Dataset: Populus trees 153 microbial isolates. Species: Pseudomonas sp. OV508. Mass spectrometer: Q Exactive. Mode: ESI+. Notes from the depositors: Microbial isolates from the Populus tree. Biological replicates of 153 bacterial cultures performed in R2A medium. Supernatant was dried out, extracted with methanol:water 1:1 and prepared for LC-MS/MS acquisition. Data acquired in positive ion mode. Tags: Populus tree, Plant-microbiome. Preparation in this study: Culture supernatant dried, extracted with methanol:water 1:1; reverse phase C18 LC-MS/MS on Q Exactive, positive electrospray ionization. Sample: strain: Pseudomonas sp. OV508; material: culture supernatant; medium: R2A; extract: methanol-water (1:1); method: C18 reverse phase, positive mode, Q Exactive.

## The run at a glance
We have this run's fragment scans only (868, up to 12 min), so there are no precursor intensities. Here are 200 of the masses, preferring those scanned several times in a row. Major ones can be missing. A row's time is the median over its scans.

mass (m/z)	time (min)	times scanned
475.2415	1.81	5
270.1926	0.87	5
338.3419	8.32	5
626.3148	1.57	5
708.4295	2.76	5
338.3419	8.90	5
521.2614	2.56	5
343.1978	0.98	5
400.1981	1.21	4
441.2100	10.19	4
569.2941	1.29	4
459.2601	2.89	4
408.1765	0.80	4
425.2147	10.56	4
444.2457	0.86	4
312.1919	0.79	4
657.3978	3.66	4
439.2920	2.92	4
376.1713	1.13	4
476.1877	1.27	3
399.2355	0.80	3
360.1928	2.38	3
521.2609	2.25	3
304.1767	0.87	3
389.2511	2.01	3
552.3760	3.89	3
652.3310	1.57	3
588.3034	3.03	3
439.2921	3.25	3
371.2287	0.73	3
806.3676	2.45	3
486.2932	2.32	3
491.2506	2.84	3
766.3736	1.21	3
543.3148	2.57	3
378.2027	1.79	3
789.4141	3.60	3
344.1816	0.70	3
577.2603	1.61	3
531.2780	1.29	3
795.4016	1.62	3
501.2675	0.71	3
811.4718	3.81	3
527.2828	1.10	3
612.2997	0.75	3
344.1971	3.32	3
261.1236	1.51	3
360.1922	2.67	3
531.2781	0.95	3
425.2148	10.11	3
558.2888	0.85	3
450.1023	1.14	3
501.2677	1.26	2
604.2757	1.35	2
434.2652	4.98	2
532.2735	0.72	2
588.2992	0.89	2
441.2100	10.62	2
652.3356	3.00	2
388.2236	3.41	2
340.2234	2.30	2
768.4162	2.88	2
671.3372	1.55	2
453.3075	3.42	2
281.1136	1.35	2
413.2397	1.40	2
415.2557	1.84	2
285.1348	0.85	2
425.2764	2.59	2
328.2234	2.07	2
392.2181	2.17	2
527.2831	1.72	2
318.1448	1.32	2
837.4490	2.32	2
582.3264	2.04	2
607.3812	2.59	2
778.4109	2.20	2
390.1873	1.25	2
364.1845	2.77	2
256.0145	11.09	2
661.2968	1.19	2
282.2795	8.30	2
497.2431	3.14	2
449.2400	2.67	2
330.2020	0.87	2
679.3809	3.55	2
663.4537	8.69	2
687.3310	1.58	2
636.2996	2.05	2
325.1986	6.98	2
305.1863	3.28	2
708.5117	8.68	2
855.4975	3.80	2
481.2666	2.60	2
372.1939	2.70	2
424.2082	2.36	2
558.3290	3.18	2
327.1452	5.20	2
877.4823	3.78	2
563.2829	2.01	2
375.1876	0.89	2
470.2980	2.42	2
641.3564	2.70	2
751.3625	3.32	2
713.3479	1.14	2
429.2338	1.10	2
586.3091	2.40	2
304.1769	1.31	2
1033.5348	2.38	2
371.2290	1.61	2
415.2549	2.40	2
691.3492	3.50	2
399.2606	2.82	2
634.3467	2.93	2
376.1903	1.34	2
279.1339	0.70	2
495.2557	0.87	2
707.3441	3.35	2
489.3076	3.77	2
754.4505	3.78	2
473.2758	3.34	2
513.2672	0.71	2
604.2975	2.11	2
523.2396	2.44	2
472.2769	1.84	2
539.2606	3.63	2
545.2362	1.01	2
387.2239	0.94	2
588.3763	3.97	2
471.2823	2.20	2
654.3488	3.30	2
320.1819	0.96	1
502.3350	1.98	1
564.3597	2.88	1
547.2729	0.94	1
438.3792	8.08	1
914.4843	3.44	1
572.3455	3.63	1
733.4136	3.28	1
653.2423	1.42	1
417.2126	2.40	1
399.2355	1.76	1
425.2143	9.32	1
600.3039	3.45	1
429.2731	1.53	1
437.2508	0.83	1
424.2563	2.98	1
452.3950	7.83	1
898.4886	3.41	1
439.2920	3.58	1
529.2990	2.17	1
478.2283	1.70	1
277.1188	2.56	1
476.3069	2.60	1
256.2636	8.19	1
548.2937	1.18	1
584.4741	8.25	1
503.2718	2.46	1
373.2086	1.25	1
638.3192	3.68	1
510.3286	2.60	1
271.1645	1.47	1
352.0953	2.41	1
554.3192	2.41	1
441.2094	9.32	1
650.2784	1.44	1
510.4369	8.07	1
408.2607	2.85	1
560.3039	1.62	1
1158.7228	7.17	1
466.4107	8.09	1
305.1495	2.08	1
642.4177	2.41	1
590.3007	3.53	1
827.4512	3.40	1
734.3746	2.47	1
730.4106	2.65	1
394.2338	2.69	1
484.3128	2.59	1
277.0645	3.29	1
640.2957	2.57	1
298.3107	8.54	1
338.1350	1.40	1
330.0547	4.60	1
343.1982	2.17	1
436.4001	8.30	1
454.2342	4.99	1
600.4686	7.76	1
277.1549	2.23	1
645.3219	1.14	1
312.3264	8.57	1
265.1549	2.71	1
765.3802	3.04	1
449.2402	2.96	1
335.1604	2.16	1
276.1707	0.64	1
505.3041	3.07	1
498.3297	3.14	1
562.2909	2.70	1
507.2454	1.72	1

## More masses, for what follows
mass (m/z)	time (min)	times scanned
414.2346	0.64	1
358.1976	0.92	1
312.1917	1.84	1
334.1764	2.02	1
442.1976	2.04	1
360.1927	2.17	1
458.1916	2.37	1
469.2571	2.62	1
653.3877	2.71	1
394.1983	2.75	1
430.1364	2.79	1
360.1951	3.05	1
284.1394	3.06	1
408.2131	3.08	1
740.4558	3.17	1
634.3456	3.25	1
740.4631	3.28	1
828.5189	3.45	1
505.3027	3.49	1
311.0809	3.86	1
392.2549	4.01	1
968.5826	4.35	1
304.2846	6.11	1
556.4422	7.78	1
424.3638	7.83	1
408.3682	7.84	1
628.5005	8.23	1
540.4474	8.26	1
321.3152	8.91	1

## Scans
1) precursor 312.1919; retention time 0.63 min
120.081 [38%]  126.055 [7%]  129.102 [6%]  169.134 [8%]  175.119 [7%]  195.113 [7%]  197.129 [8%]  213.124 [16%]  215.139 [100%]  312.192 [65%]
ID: [M+H]+ of C15H25N3O4; a weak lead is Pro-Pro-Val, CC(C)C(NC(=O)C1CCCN1C(=O)C1CCCN1)C(=O)O or something close to it. Likely class: Polypeptides.
Chance of each structure for C15H25N3O4 [M+H]+: Pro-Pro-Val, CC(C)C(NC(=O)C1CCCN1C(=O)C1CCCN1)C(=O)O (0.38); Pro-Val-Pro, CC(C)C(NC(=O)C1CCCN1)C(=O)N1CCCC1C(=O)O (0.05); none of these (0.57)
Peak formulas, by exact mass: 126.055: C6H8NO2+; 169.134: C9H17N2O+; 195.113: C10H15N2O2+; 197.129: C10H17N2O2+; 213.124: C10H17N2O3+; 215.139: C10H19N2O3+; 312.192: C15H26N3O4+ precursor

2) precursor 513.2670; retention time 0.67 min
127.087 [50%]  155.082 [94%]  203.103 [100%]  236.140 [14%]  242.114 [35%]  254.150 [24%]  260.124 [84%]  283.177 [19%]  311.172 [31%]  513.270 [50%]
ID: Likely CC(C)C(NC(=O)C1CCCN1C(=O)CN)C(=O)NCC(=O)N1CCCC1C(=O)NC(CO)C(=O)O or a close isomer (C22H36N6O8, [M+H]+).
Peak formulas, by exact mass: 127.087: C6H11N2O+; 155.082: C7H11N2O2+; 203.103: C8H15N2O4+; 236.140: C12H18N3O2+; 242.114: C10H16N3O4+; 254.150: C12H20N3O3+; 260.124: C10H18N3O5+; 283.177: C13H23N4O3+; 513.270: C22H37N6O8+ precursor

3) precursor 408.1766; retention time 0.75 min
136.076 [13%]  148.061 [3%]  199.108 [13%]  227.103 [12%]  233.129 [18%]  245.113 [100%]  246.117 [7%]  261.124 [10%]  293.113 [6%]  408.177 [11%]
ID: Likely Tyr-Pro-Glu, NC(Cc1ccc(O)cc1)C(=O)N1CCCC1C(=O)NC(CCC(=O)O)C(=O)O or a close isomer (C19H25N3O7, [M+H]+). Likely class: Polypeptides.
Peak formulas, by exact mass: 136.076: C8H10NO+; 199.108: C9H15N2O3+; 227.103: C10H15N2O4+; 233.129: C13H17N2O2+; 245.113: C10H17N2O5+; 261.124: C14H17N2O3+; 293.113: C14H17N2O5+; 408.177: C19H26N3O7+ precursor

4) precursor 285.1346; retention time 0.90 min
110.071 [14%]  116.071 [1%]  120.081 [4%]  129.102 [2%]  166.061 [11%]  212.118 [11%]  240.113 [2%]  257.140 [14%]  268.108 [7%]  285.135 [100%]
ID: [M+H]+ of C15H16N4O2; a weak lead is CYCLO(-HIS-PHE), O=C1NC(Cc2cnc[nH]2)C(=O)NC1Cc1ccccc1 or something close to it. Likely class: Carboxylic acids and derivatives.
Peak formulas, by exact mass: 110.071: C5H8N3+; 116.071: C5H10NO2+; 166.061: C7H8N3O2+; 212.118: C13H14N3+; 240.113: C14H14N3O+; 257.140: C14H17N4O+; 268.108: C15H14N3O2+; 285.135: C15H17N4O2+ precursor

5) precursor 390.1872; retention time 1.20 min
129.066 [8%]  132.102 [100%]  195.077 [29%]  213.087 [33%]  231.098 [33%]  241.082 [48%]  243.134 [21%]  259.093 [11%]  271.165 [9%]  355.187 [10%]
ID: [M+H]+ of C16H27N3O8; a weak lead is Glu-Ile-Glu, CCC(C)C(NC(=O)C(N)CCC(=O)O)C(=O)NC(CCC(=O)O)C(=O)O or something close to it.
Peak formulas, by exact mass: 129.066: C5H9N2O2+; 132.102: C6H14NO2+; 195.077: C9H11N2O3+; 213.087: C9H13N2O4+; 231.098: C9H15N2O5+; 241.082: C10H13N2O5+; 243.134: C11H19N2O4+; 259.093: C10H15N2O6+; 271.165: C13H23N2O4+

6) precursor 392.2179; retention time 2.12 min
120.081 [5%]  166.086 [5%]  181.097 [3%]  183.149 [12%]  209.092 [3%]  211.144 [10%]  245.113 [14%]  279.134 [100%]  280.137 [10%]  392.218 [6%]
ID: [M+H]+ of C20H29N3O5; a weak lead is Ile-Pro-Tyr, CCC(C)C(N)C(=O)N1CCCC1C(=O)NC(Cc1ccc(O)cc1)C(=O)O or something close to it. Likely class: Carboxylic acids and derivatives.
Chance of each structure for C20H29N3O5 [M+H]+: Ile-Pro-Tyr, CCC(C)C(N)C(=O)N1CCCC1C(=O)NC(Cc1ccc(O)cc1)C(=O)O (0.16); Leu-Pro-Tyr, CC(C)CC(N)C(=O)N1CCCC1C(=O)NC(Cc1ccc(O)cc1)C(=O)O (0.11); none of these (0.73)
Peak formulas, by exact mass: 166.086: C9H12NO2+; 183.149: C10H19N2O+; 211.144: C11H19N2O2+; 245.113: C10H17N2O5+; 279.134: C14H19N2O4+; 392.218: C20H30N3O5+ precursor

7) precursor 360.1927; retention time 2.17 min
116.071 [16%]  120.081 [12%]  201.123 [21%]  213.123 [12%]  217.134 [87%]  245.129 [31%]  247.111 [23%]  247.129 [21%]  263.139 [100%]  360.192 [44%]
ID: [M+H]+ of C19H25N3O4; a weak lead is Pro-Pro-Phe, O=C(O)C(Cc1ccccc1)NC(=O)C1CCCN1C(=O)C1CCCN1 or something close to it. Likely class: Polypeptides.
Peak formulas, by exact mass: 116.071: C5H10NO2+; 201.123: C9H17N2O3+; 213.123: C10H17N2O3+; 217.134: C13H17N2O+; 245.129: C14H17N2O2+; 247.111: C18H15O+; 263.139: C14H19N2O3+; 360.192: C19H26N3O4+ precursor

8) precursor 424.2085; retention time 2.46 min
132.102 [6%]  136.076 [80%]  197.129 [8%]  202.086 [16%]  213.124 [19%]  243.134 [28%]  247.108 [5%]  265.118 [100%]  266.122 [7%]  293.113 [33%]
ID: [M+H]+ of C20H29N3O7; a weak lead is Tyr-Leu-Glu, CC(C)CC(NC(=O)C(N)Cc1ccc(O)cc1)C(=O)NC(CCC(=O)O)C(=O)O or something close to it.
Peak formulas, by exact mass: 132.102: C6H14NO2+; 136.076: C8H10NO+; 197.129: C10H17N2O2+; 202.086: C12H12NO2+; 213.124: C10H17N2O3+; 243.134: C11H19N2O4+; 247.108: C13H15N2O3+; 265.118: C13H17N2O4+; 293.113: C14H17N2O5+

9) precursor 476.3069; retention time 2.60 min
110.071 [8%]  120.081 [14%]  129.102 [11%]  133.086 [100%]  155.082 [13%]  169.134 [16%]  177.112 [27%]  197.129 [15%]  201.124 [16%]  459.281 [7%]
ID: Likely decaethylene glycol, OCCOCCOCCOCCOCCOCCOCCOCCOCCOCCO or a close isomer (C20H42O11, [M+NH4]+).
Chance of each structure for C20H42O11 [M+NH4]+: decaethylene glycol, OCCOCCOCCOCCOCCOCCOCCOCCOCCOCCO (0.37); none of these (0.63)
Peak formulas, by exact mass: 133.086: C6H13O3+; 177.112: C8H17O4+; 459.281: C20H43O11+

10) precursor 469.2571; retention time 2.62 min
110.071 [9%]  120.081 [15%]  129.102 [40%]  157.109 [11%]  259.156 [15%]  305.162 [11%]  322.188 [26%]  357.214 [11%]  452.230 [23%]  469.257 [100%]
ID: [M+H]+ of C24H32N6O4; a weak lead is Arg-Phe-Phe, NC(N)=NCCCC(N)C(=O)NC(Cc1ccccc1)C(=O)NC(Cc1ccccc1)C(=O)O or something close to it.
Chance of each structure for C24H32N6O4 [M+H]+: Arg-Phe-Phe, NC(N)=NCCCC(N)C(=O)NC(Cc1ccccc1)C(=O)NC(Cc1ccccc1)C(=O)O (0.39); Phe-Arg-Phe, NC(N)=NCCCC(NC(=O)C(N)Cc1ccccc1)C(=O)NC(Cc1ccccc1)C(=O)O (0.05); none of these (0.56)
Peak formulas, by exact mass: 110.071: C5H8N3+; 157.109: C6H13N4O+; 259.156: C14H19N4O+; 305.162: C15H21N4O3+; 322.188: C15H24N5O3+; 452.230: C24H30N5O4+; 469.257: C24H33N6O4+ precursor

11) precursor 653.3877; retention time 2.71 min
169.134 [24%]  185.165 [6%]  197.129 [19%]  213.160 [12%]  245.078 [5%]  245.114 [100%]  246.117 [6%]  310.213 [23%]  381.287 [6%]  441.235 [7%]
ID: [M+H]+ of C31H52N6O9; a weak lead is CC(C)CC(NC(=O)C(N)C(C)C)C(=O)N1CCCC1C(=O)NC(C(=O)N1CCCC1C(=O)NC(CCC(=O)O)C(=O)O)C(C)C or something close to it.
Peak formulas, by exact mass: 169.134: C9H17N2O+; 185.165: C10H21N2O+; 197.129: C10H17N2O2+; 213.160: C11H21N2O2+; 245.078: C10H9N6O2+; 245.114: C10H17N2O5+; 310.213: C16H28N3O3+; 381.287: C20H37N4O3+; 441.235: C20H33N4O7+

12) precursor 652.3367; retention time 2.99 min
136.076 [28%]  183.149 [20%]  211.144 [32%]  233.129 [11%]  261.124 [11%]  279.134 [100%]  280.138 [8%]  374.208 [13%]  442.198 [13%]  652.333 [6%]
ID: [M+H]+ of C34H45N5O8; a weak lead is CC(C)CC(N)C(=O)N1CCCC1C(=O)NC(Cc1ccc(O)cc1)C(=O)N1CCCC1C(=O)NC(Cc1ccc(O)cc1)C(=O)O or something close to it.
Chance of each structure for C34H45N5O8 [M+H]+: CC(C)CC(N)C(=O)N1CCCC1C(=O)NC(Cc1ccc(O)cc1)C(=O)N1CCCC1C(=O)NC(Cc1ccc(O)cc1)C(=O)O (0.24); CCC(C)C(N)C(=O)N1CCCC1C(=O)NC(Cc1ccc(O)cc1)C(=O)N1CCCC1C(=O)NC(Cc1ccc(O)cc1)C(=O)O (in silico) (0.04); none of these (0.72)
Peak formulas, by exact mass: 136.076: C8H10NO+; 183.149: C10H19N2O+; 211.144: C11H19N2O2+; 233.129: C13H17N2O2+; 261.124: C14H17N2O3+; 279.134: C14H19N2O4+; 374.208: C20H28N3O4+; 442.198: C23H28N3O6+; 652.333: C34H46N5O8+ precursor

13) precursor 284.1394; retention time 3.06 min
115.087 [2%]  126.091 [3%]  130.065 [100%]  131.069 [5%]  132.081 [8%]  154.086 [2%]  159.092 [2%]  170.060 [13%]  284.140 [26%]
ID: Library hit: cyclo(L-Trp-L-Pro); C16H17N3O2; [M+H]+; O=C1NC(Cc2c[nH]c3ccccc23)C(=O)N2CCCC12.
Peak formulas, by exact mass: 115.087: C5H11N2O+; 130.065: C9H8N+ indolylmethyl (quinolinium); 132.081: C9H10N+ from *Cc1c[nH]c2ccccc12; 159.092: C10H11N2+ tryptophan immonium; 170.060: C11H8NO+; 284.140: C16H18N3O2+ precursor

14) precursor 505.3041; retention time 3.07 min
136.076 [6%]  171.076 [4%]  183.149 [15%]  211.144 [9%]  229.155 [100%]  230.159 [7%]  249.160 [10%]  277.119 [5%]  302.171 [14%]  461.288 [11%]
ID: [M+H]+ of C26H40N4O6; a weak lead is Neuromedin N (1-4), CCC(C)C(N)C(=O)N1CCCC1C(=O)NC(Cc1ccc(O)cc1)C(=O)NC(C(=O)O)C(C)CC or something close to it. This scan alone may not settle the call.
Peak formulas, by exact mass: 136.076: C8H10NO+; 183.149: C10H19N2O+; 211.144: C11H19N2O2+; 229.155: C11H21N2O3+; 249.160: C14H21N2O2+; 277.119: C14H17N2O4+; 302.171: C13H24N3O5+; 461.288: C25H39N3O5+•

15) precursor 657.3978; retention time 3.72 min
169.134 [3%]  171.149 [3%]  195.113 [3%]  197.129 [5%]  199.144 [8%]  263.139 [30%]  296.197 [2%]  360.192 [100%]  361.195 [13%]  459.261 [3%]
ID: Likely CC(C)C(N)C(=O)NC(C(=O)NC(C(=O)N1CCCC1C(=O)N1CCCC1C(=O)NC(Cc1ccccc1)C(=O)O)C(C)C)C(C)C or a close isomer (C34H52N6O7, [M+H]+).
Peak formulas, by exact mass: 197.129: C10H17N2O2+; 199.144: C10H19N2O2+; 263.139: C14H19N2O3+; 360.192: C19H26N3O4+

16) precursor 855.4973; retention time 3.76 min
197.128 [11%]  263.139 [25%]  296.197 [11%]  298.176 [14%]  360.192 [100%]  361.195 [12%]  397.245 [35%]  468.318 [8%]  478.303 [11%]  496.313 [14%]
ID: [M+H]+ of C43H66N8O10; a weak lead is CC(C)C(NC(=O)C(NC(=O)C1CCCN1C(=O)C(N)C(C)O)C(C)C)C(=O)NC(C(=O)N1CCCC1C(=O)N1CCCC1C(=O)NC(Cc1ccccc1)C(=O)O)C(C)C or something close to it.
Peak formulas, by exact mass: 197.128: C10H17N2O2+; 263.139: C14H19N2O3+; 296.197: C15H26N3O3+; 298.176: C14H24N3O4+; 360.192: C19H26N3O4+

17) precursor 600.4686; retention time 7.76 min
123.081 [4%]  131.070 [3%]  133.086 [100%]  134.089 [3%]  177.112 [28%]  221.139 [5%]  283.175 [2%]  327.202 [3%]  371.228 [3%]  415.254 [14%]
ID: Likely Polidocanol, CCCCCCCCCCCCOCCOCCOCCOCCOCCOCCOCCOCCOCCO or a close isomer (C30H62O10, [M+NH4]+).
Peak formulas, by exact mass: 133.086: C6H13O3+; 177.112: C8H17O4+; 221.139: C10H21O5+; 415.254: C18H39O10+

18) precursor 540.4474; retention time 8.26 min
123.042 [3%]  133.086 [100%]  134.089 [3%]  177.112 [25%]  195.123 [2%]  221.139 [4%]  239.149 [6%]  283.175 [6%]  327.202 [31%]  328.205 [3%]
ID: [M+NH4]+ of C28H58O8; a weak lead is CCCCCCCCCCCCCCOCCOCCOCCOCCOCCOCCOCCO or something close to it. Likely class: Organooxygen compounds.
Peak formulas, by exact mass: 239.149: C10H23O6+; 283.175: C12H27O7+; 327.202: C14H31O8+

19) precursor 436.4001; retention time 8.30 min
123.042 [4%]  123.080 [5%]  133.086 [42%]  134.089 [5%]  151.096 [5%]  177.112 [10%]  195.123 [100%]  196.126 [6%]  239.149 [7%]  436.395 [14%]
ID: [M+NH4]+ of C24H50O5; a weak lead is 2-[2-[2-(2-hexadecoxyethoxy)ethoxy]ethoxy]ethanol, CCCCCCCCCCCCCCCCOCCOCCOCCOCCO or something close to it. Likely class: Organooxygen compounds.
Peak formulas, by exact mass: 123.080: C8H11O+; 151.096: C6H15O4+; 195.123: C8H19O5+

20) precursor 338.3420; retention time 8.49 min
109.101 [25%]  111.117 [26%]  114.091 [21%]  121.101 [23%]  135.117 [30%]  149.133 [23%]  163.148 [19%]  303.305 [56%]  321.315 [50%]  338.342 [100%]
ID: Level 3: C22H43NO | [M+H]+ | FA 22:1 amide or isomer. Class: fatty acid amide.
Peak formulas, by exact mass: 109.101: C8H13+; 111.117: C8H15+; 114.091: C6H12NO+; 121.101: C9H13+; 135.117: C10H15+; 149.133: C11H17+; 163.148: C12H19+; 303.305: C22H39+; 321.315: C22H41O+; 338.342: C22H44NO+ precursor

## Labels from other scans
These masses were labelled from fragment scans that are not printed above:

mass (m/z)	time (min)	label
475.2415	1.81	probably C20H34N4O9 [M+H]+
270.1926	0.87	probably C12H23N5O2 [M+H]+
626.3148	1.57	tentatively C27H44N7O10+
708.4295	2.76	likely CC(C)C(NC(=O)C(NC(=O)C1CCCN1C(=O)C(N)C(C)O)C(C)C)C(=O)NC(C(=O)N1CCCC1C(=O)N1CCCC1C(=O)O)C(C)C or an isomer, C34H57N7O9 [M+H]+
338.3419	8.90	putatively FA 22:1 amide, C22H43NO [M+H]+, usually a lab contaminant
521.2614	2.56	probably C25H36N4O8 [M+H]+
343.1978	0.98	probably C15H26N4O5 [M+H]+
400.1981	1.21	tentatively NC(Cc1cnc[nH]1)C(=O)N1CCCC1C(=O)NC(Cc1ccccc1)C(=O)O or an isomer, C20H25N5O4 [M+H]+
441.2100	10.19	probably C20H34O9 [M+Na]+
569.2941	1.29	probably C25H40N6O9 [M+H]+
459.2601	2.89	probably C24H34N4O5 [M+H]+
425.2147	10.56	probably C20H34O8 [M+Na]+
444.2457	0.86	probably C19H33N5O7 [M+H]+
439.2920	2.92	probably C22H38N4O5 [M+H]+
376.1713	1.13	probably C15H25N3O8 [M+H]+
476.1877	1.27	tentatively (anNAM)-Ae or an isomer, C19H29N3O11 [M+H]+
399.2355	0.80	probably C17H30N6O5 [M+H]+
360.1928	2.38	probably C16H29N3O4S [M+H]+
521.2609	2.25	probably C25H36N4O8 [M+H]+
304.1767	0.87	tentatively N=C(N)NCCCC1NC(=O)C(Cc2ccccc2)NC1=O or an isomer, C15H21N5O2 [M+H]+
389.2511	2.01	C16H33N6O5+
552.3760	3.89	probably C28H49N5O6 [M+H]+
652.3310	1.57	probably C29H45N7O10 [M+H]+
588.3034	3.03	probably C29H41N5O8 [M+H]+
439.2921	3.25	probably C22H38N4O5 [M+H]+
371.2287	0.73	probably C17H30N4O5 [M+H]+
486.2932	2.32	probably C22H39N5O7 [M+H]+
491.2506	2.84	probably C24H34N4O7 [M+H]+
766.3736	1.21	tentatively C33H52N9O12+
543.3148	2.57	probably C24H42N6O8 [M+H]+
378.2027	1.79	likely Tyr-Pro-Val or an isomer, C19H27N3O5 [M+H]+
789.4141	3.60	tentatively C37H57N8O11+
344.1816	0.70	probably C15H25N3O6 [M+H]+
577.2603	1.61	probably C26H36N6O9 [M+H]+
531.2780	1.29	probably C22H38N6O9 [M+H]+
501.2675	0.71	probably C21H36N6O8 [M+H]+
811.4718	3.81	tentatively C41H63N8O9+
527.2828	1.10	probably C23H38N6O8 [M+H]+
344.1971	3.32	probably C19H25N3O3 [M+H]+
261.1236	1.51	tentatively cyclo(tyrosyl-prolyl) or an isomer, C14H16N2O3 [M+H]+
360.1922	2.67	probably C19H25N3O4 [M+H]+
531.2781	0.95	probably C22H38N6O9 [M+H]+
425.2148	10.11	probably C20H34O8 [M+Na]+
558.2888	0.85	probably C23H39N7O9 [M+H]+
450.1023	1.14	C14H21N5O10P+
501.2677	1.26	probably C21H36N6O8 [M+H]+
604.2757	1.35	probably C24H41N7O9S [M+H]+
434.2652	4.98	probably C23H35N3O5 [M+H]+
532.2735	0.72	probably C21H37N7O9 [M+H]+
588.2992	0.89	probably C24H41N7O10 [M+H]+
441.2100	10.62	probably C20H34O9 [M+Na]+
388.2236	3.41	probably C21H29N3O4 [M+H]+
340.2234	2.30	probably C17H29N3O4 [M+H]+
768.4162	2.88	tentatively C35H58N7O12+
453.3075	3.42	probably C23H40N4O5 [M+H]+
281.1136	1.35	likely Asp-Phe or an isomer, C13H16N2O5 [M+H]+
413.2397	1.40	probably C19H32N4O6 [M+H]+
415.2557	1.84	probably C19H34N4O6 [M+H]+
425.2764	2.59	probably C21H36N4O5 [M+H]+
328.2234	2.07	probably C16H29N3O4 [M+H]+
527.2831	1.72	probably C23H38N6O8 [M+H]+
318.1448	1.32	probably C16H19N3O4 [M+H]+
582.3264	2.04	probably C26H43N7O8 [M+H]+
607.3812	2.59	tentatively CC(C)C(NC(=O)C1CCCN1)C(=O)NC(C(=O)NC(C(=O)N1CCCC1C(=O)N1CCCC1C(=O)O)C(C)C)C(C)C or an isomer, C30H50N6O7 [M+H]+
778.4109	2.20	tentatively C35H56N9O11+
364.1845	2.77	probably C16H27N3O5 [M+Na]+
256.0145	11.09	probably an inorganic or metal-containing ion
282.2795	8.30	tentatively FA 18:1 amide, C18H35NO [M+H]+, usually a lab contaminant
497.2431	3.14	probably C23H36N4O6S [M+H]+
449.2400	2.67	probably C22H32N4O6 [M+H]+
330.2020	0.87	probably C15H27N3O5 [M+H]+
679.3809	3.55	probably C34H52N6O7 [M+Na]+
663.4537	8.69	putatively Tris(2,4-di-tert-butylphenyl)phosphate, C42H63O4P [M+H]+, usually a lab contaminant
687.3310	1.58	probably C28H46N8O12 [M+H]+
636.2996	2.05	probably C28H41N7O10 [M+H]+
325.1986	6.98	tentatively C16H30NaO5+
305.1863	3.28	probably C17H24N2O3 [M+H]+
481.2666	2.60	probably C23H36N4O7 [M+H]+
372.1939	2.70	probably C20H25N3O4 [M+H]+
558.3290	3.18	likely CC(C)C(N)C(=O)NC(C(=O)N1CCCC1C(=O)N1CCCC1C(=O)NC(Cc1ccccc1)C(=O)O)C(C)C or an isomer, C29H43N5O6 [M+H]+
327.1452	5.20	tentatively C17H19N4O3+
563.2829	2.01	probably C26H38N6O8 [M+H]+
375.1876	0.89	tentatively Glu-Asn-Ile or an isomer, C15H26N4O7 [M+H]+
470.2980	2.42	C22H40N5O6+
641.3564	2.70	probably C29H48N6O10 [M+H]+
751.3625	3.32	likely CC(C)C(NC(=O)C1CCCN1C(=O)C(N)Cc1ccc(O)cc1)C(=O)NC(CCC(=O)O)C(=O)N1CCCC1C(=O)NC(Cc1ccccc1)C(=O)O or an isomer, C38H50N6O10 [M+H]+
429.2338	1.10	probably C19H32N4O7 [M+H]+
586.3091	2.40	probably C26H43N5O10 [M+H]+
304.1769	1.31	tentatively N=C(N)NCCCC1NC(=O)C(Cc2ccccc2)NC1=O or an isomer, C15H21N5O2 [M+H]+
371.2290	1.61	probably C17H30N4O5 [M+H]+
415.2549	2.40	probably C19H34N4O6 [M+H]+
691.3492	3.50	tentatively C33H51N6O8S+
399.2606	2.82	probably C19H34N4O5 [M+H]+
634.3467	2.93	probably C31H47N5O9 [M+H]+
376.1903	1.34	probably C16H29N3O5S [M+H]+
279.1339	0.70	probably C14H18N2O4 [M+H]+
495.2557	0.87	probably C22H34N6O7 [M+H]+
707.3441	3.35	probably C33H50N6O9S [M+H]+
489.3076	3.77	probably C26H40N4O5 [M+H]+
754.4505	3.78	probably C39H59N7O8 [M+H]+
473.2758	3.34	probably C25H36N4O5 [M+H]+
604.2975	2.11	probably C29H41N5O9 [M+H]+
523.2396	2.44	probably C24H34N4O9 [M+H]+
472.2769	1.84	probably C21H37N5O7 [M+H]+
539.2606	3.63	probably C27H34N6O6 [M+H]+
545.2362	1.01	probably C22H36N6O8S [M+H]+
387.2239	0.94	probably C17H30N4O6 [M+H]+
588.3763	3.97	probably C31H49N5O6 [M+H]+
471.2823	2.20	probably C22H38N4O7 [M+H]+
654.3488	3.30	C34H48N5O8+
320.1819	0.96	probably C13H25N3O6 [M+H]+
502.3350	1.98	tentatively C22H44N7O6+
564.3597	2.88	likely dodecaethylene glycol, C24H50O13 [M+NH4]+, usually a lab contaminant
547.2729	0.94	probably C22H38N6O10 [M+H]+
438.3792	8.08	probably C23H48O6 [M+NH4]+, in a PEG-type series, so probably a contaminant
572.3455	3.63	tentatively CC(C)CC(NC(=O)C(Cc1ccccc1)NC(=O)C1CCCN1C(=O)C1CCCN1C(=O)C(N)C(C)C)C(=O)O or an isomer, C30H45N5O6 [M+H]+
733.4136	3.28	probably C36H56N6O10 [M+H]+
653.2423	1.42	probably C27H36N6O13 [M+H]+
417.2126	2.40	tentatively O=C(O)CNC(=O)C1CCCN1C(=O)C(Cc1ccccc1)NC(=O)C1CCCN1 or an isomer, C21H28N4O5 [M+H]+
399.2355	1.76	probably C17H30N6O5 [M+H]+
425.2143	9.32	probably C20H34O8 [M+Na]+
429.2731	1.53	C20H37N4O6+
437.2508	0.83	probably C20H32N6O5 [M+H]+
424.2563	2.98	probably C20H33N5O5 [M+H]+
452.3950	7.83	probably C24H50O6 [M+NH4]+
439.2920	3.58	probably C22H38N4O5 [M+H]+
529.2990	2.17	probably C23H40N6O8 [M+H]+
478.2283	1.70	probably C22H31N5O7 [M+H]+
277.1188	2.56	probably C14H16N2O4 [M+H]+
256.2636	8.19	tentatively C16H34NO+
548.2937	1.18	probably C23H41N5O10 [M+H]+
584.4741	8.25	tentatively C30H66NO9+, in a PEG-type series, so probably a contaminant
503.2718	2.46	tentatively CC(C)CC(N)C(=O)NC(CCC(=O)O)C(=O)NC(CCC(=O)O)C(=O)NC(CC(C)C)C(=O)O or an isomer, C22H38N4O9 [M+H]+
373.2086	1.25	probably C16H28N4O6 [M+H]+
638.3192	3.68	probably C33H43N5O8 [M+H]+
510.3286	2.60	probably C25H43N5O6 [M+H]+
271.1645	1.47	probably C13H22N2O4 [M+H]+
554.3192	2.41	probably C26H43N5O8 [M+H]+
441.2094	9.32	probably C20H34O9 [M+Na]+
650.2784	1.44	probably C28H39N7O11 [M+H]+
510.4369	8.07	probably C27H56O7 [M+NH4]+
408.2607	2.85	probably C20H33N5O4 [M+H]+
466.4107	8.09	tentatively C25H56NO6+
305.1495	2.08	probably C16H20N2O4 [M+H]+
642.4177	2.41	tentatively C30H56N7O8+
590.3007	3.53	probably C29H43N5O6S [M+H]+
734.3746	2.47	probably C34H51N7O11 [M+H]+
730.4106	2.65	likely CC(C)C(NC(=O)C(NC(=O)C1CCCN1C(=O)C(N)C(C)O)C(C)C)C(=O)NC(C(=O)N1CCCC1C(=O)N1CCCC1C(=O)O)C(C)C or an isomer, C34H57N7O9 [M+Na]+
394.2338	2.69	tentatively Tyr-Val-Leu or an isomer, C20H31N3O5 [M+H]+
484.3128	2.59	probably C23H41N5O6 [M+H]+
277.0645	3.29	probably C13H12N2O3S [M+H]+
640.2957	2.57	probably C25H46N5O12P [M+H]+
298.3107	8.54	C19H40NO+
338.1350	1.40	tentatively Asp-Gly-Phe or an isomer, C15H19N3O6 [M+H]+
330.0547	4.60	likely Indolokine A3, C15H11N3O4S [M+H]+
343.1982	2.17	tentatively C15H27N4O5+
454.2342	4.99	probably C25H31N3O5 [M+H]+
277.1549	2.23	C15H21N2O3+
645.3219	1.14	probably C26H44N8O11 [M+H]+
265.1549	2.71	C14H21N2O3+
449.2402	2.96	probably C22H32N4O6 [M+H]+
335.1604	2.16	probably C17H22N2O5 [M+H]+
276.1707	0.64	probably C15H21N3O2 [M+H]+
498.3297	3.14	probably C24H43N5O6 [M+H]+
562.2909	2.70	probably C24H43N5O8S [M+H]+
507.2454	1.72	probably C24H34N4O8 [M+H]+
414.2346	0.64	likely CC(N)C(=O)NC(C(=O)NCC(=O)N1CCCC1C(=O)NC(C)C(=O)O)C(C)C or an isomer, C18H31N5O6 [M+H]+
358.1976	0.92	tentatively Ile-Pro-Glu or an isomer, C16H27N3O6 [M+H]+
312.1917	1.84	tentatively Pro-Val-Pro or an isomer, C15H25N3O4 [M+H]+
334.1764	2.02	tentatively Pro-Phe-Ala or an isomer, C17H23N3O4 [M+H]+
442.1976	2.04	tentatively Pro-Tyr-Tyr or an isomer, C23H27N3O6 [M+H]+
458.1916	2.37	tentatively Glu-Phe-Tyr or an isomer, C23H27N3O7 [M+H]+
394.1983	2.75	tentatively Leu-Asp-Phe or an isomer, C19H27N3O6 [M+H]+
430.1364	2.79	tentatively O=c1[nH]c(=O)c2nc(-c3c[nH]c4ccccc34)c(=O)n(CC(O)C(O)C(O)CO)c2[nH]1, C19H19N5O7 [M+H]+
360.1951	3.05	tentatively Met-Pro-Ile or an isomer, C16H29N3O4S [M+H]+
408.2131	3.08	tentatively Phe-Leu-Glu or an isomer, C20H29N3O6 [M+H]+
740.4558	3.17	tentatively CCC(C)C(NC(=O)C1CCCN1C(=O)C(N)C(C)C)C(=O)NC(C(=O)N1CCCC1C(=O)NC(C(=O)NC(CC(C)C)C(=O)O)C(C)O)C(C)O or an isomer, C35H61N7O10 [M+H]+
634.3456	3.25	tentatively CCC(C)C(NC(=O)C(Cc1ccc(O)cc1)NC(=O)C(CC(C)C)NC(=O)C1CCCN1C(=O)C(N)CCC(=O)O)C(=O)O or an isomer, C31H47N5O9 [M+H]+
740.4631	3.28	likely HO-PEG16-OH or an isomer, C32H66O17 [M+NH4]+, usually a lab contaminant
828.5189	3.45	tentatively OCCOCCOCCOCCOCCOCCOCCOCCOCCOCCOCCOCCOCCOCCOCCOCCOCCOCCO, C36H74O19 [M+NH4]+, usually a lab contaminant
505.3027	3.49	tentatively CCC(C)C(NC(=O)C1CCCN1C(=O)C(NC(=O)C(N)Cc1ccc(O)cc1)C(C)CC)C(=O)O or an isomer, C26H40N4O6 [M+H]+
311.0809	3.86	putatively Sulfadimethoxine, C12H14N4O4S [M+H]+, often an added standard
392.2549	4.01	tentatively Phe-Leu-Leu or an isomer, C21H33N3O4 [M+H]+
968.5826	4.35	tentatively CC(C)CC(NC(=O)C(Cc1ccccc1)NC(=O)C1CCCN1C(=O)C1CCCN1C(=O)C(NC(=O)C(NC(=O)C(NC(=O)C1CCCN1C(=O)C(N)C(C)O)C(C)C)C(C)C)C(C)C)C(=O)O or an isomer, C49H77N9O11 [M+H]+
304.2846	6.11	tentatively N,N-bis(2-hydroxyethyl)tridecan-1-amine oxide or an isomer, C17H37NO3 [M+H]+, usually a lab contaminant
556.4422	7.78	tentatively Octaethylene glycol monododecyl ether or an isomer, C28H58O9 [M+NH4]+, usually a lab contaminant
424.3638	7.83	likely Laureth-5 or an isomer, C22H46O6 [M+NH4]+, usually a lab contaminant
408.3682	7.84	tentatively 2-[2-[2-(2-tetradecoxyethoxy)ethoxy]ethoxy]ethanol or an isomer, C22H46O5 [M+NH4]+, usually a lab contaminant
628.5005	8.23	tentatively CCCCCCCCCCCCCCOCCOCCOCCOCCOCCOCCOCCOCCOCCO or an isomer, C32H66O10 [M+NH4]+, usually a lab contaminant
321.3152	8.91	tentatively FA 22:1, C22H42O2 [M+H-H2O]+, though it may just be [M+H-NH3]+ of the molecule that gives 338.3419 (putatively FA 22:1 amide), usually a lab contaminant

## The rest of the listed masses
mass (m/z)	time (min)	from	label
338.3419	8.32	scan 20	tentatively FA 22:1 amide or an isomer, C22H43NO [M+H]+, usually a lab contaminant
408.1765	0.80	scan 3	likely Tyr-Pro-Glu or an isomer, C19H25N3O7 [M+H]+
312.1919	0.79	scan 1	tentatively Pro-Pro-Val or an isomer, C15H25N3O4 [M+H]+
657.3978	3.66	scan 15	likely CC(C)C(N)C(=O)NC(C(=O)NC(C(=O)N1CCCC1C(=O)N1CCCC1C(=O)NC(Cc1ccccc1)C(=O)O)C(C)C)C(C)C or an isomer, C34H52N6O7 [M+H]+
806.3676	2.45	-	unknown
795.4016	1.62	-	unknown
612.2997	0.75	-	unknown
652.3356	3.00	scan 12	tentatively CC(C)CC(N)C(=O)N1CCCC1C(=O)NC(Cc1ccc(O)cc1)C(=O)N1CCCC1C(=O)NC(Cc1ccc(O)cc1)C(=O)O or an isomer, C34H45N5O8 [M+H]+
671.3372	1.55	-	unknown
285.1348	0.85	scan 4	tentatively CYCLO(-HIS-PHE) or an isomer, C15H16N4O2 [M+H]+
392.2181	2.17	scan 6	tentatively Ile-Pro-Tyr or an isomer, C20H29N3O5 [M+H]+
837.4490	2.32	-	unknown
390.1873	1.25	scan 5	tentatively Glu-Ile-Glu or an isomer, C16H27N3O8 [M+H]+
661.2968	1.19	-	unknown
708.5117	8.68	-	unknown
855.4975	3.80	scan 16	tentatively CC(C)C(NC(=O)C(NC(=O)C1CCCN1C(=O)C(N)C(C)O)C(C)C)C(=O)NC(C(=O)N1CCCC1C(=O)N1CCCC1C(=O)NC(Cc1ccccc1)C(=O)O)C(C)C or an isomer, C43H66N8O10 [M+H]+
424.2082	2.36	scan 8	tentatively Tyr-Leu-Glu or an isomer, C20H29N3O7 [M+H]+
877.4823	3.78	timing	probably [M+Na]+ of the molecule that gives 855.4975 (C43H66N8O10)
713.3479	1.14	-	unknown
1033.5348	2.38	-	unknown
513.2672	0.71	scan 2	likely CC(C)C(NC(=O)C1CCCN1C(=O)CN)C(=O)NCC(=O)N1CCCC1C(=O)NC(CO)C(=O)O or an isomer, C22H36N6O8 [M+H]+
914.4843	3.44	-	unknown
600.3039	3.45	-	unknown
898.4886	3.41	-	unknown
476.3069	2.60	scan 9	likely decaethylene glycol or an isomer, C20H42O11 [M+NH4]+, usually a lab contaminant
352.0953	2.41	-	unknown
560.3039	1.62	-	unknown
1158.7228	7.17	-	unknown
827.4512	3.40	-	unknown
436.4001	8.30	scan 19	tentatively 2-[2-[2-(2-hexadecoxyethoxy)ethoxy]ethoxy]ethanol or an isomer, C24H50O5 [M+NH4]+, usually a lab contaminant
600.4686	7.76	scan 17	likely Polidocanol or an isomer, C30H62O10 [M+NH4]+, usually a lab contaminant
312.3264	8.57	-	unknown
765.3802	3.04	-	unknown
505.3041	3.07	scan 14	tentatively Neuromedin N (1-4) or an isomer, C26H40N4O6 [M+H]+
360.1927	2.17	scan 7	tentatively Pro-Pro-Phe or an isomer, C19H25N3O4 [M+H]+
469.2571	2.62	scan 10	tentatively Arg-Phe-Phe or an isomer, C24H32N6O4 [M+H]+
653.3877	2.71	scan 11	tentatively CC(C)CC(NC(=O)C(N)C(C)C)C(=O)N1CCCC1C(=O)NC(C(=O)N1CCCC1C(=O)NC(CCC(=O)O)C(=O)O)C(C)C or an isomer, C31H52N6O9 [M+H]+
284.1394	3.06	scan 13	putatively cyclo(L-Trp-L-Pro), C16H17N3O2 [M+H]+
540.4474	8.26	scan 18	tentatively CCCCCCCCCCCCCCOCCOCCOCCOCCOCCOCCOCCO or an isomer, C28H58O8 [M+NH4]+, usually a lab contaminant

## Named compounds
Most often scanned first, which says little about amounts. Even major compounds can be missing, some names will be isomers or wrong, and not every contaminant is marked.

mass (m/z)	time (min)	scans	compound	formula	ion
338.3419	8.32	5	tentatively FA 22:1 amide or an isomer, usually a lab contaminant	C22H43NO	[M+H]+
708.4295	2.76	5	likely CC(C)C(NC(=O)C(NC(=O)C1CCCN1C(=O)C(N)C(C)O)C(C)C)C(=O)NC(C(=O)N1CCCC1C(=O)N1CCCC1C(=O)O)C(C)C or an isomer	C34H57N7O9	[M+H]+
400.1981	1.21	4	tentatively NC(Cc1cnc[nH]1)C(=O)N1CCCC1C(=O)NC(Cc1ccccc1)C(=O)O or an isomer	C20H25N5O4	[M+H]+
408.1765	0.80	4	likely Tyr-Pro-Glu or an isomer	C19H25N3O7	[M+H]+
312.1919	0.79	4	tentatively Pro-Pro-Val or an isomer	C15H25N3O4	[M+H]+
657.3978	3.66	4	likely CC(C)C(N)C(=O)NC(C(=O)NC(C(=O)N1CCCC1C(=O)N1CCCC1C(=O)NC(Cc1ccccc1)C(=O)O)C(C)C)C(C)C or an isomer	C34H52N6O7	[M+H]+
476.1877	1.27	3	tentatively (anNAM)-Ae or an isomer	C19H29N3O11	[M+H]+
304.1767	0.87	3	tentatively N=C(N)NCCCC1NC(=O)C(Cc2ccccc2)NC1=O or an isomer	C15H21N5O2	[M+H]+
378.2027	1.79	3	likely Tyr-Pro-Val or an isomer	C19H27N3O5	[M+H]+
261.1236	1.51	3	tentatively cyclo(tyrosyl-prolyl) or an isomer	C14H16N2O3	[M+H]+
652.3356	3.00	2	tentatively CC(C)CC(N)C(=O)N1CCCC1C(=O)NC(Cc1ccc(O)cc1)C(=O)N1CCCC1C(=O)NC(Cc1ccc(O)cc1)C(=O)O or an isomer	C34H45N5O8	[M+H]+
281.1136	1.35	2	likely Asp-Phe or an isomer	C13H16N2O5	[M+H]+
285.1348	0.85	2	tentatively CYCLO(-HIS-PHE) or an isomer	C15H16N4O2	[M+H]+
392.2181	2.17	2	tentatively Ile-Pro-Tyr or an isomer	C20H29N3O5	[M+H]+
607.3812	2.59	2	tentatively CC(C)C(NC(=O)C1CCCN1)C(=O)NC(C(=O)NC(C(=O)N1CCCC1C(=O)N1CCCC1C(=O)O)C(C)C)C(C)C or an isomer	C30H50N6O7	[M+H]+
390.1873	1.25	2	tentatively Glu-Ile-Glu or an isomer	C16H27N3O8	[M+H]+
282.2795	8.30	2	tentatively FA 18:1 amide, usually a lab contaminant	C18H35NO	[M+H]+
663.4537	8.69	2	putatively Tris(2,4-di-tert-butylphenyl)phosphate, usually a lab contaminant	C42H63O4P	[M+H]+
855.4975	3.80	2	tentatively CC(C)C(NC(=O)C(NC(=O)C1CCCN1C(=O)C(N)C(C)O)C(C)C)C(=O)NC(C(=O)N1CCCC1C(=O)N1CCCC1C(=O)NC(Cc1ccccc1)C(=O)O)C(C)C or an isomer	C43H66N8O10	[M+H]+
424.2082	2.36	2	tentatively Tyr-Leu-Glu or an isomer	C20H29N3O7	[M+H]+
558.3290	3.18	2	likely CC(C)C(N)C(=O)NC(C(=O)N1CCCC1C(=O)N1CCCC1C(=O)NC(Cc1ccccc1)C(=O)O)C(C)C or an isomer	C29H43N5O6	[M+H]+
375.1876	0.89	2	tentatively Glu-Asn-Ile or an isomer	C15H26N4O7	[M+H]+
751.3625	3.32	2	likely CC(C)C(NC(=O)C1CCCN1C(=O)C(N)Cc1ccc(O)cc1)C(=O)NC(CCC(=O)O)C(=O)N1CCCC1C(=O)NC(Cc1ccccc1)C(=O)O or an isomer	C38H50N6O10	[M+H]+
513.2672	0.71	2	likely CC(C)C(NC(=O)C1CCCN1C(=O)CN)C(=O)NCC(=O)N1CCCC1C(=O)NC(CO)C(=O)O or an isomer	C22H36N6O8	[M+H]+
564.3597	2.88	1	likely dodecaethylene glycol, usually a lab contaminant	C24H50O13	[M+NH4]+
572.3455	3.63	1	tentatively CC(C)CC(NC(=O)C(Cc1ccccc1)NC(=O)C1CCCN1C(=O)C1CCCN1C(=O)C(N)C(C)C)C(=O)O or an isomer	C30H45N5O6	[M+H]+
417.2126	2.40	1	tentatively O=C(O)CNC(=O)C1CCCN1C(=O)C(Cc1ccccc1)NC(=O)C1CCCN1 or an isomer	C21H28N4O5	[M+H]+
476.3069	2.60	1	likely decaethylene glycol or an isomer, usually a lab contaminant	C20H42O11	[M+NH4]+
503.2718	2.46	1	tentatively CC(C)CC(N)C(=O)NC(CCC(=O)O)C(=O)NC(CCC(=O)O)C(=O)NC(CC(C)C)C(=O)O or an isomer	C22H38N4O9	[M+H]+
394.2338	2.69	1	tentatively Tyr-Val-Leu or an isomer	C20H31N3O5	[M+H]+
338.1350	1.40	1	tentatively Asp-Gly-Phe or an isomer	C15H19N3O6	[M+H]+
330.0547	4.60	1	likely Indolokine A3	C15H11N3O4S	[M+H]+
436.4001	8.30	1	tentatively 2-[2-[2-(2-hexadecoxyethoxy)ethoxy]ethoxy]ethanol or an isomer, usually a lab contaminant	C24H50O5	[M+NH4]+
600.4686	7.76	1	likely Polidocanol or an isomer, usually a lab contaminant	C30H62O10	[M+NH4]+
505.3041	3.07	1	tentatively Neuromedin N (1-4) or an isomer	C26H40N4O6	[M+H]+
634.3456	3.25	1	tentatively CCC(C)C(NC(=O)C(Cc1ccc(O)cc1)NC(=O)C(CC(C)C)NC(=O)C1CCCN1C(=O)C(N)CCC(=O)O)C(=O)O or an isomer	C31H47N5O9	[M+H]+
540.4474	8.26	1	tentatively CCCCCCCCCCCCCCOCCOCCOCCOCCOCCOCCOCCO or an isomer, usually a lab contaminant	C28H58O8	[M+NH4]+
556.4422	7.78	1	tentatively Octaethylene glycol monododecyl ether or an isomer, usually a lab contaminant	C28H58O9	[M+NH4]+
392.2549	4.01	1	tentatively Phe-Leu-Leu or an isomer	C21H33N3O4	[M+H]+
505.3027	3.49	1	tentatively CCC(C)C(NC(=O)C1CCCN1C(=O)C(NC(=O)C(N)Cc1ccc(O)cc1)C(C)CC)C(=O)O or an isomer	C26H40N4O6	[M+H]+
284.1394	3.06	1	putatively cyclo(L-Trp-L-Pro)	C16H17N3O2	[M+H]+
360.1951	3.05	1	tentatively Met-Pro-Ile or an isomer	C16H29N3O4S	[M+H]+
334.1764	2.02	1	tentatively Pro-Phe-Ala or an isomer	C17H23N3O4	[M+H]+
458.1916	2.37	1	tentatively Glu-Phe-Tyr or an isomer	C23H27N3O7	[M+H]+
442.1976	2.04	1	tentatively Pro-Tyr-Tyr or an isomer	C23H27N3O6	[M+H]+
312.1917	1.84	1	tentatively Pro-Val-Pro or an isomer	C15H25N3O4	[M+H]+
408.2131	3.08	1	tentatively Phe-Leu-Glu or an isomer	C20H29N3O6	[M+H]+
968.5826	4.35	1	tentatively CC(C)CC(NC(=O)C(Cc1ccccc1)NC(=O)C1CCCN1C(=O)C1CCCN1C(=O)C(NC(=O)C(NC(=O)C(NC(=O)C1CCCN1C(=O)C(N)C(C)O)C(C)C)C(C)C)C(C)C)C(=O)O or an isomer	C49H77N9O11	[M+H]+
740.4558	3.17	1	tentatively CCC(C)C(NC(=O)C1CCCN1C(=O)C(N)C(C)C)C(=O)NC(C(=O)N1CCCC1C(=O)NC(C(=O)NC(CC(C)C)C(=O)O)C(C)O)C(C)O or an isomer	C35H61N7O10	[M+H]+
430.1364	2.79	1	tentatively O=c1[nH]c(=O)c2nc(-c3c[nH]c4ccccc34)c(=O)n(CC(O)C(O)C(O)CO)c2[nH]1	C19H19N5O7	[M+H]+
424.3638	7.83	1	likely Laureth-5 or an isomer, usually a lab contaminant	C22H46O6	[M+NH4]+
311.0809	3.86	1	putatively Sulfadimethoxine, often an added standard	C12H14N4O4S	[M+H]+
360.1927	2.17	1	tentatively Pro-Pro-Phe or an isomer	C19H25N3O4	[M+H]+
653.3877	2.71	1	tentatively CC(C)CC(NC(=O)C(N)C(C)C)C(=O)N1CCCC1C(=O)NC(C(=O)N1CCCC1C(=O)NC(CCC(=O)O)C(=O)O)C(C)C or an isomer	C31H52N6O9	[M+H]+
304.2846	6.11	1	tentatively N,N-bis(2-hydroxyethyl)tridecan-1-amine oxide or an isomer, usually a lab contaminant	C17H37NO3	[M+H]+
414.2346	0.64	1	likely CC(N)C(=O)NC(C(=O)NCC(=O)N1CCCC1C(=O)NC(C)C(=O)O)C(C)C or an isomer	C18H31N5O6	[M+H]+
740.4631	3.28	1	likely HO-PEG16-OH or an isomer, usually a lab contaminant	C32H66O17	[M+NH4]+
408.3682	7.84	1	tentatively 2-[2-[2-(2-tetradecoxyethoxy)ethoxy]ethoxy]ethanol or an isomer, usually a lab contaminant	C22H46O5	[M+NH4]+
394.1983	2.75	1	tentatively Leu-Asp-Phe or an isomer	C19H27N3O6	[M+H]+
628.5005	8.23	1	tentatively CCCCCCCCCCCCCCOCCOCCOCCOCCOCCOCCOCCOCCOCCO or an isomer, usually a lab contaminant	C32H66O10	[M+NH4]+
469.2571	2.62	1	tentatively Arg-Phe-Phe or an isomer	C24H32N6O4	[M+H]+
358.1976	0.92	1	tentatively Ile-Pro-Glu or an isomer	C16H27N3O6	[M+H]+
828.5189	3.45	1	tentatively OCCOCCOCCOCCOCCOCCOCCOCCOCCOCCOCCOCCOCCOCCOCCOCCOCCOCCO, usually a lab contaminant	C36H74O19	[M+NH4]+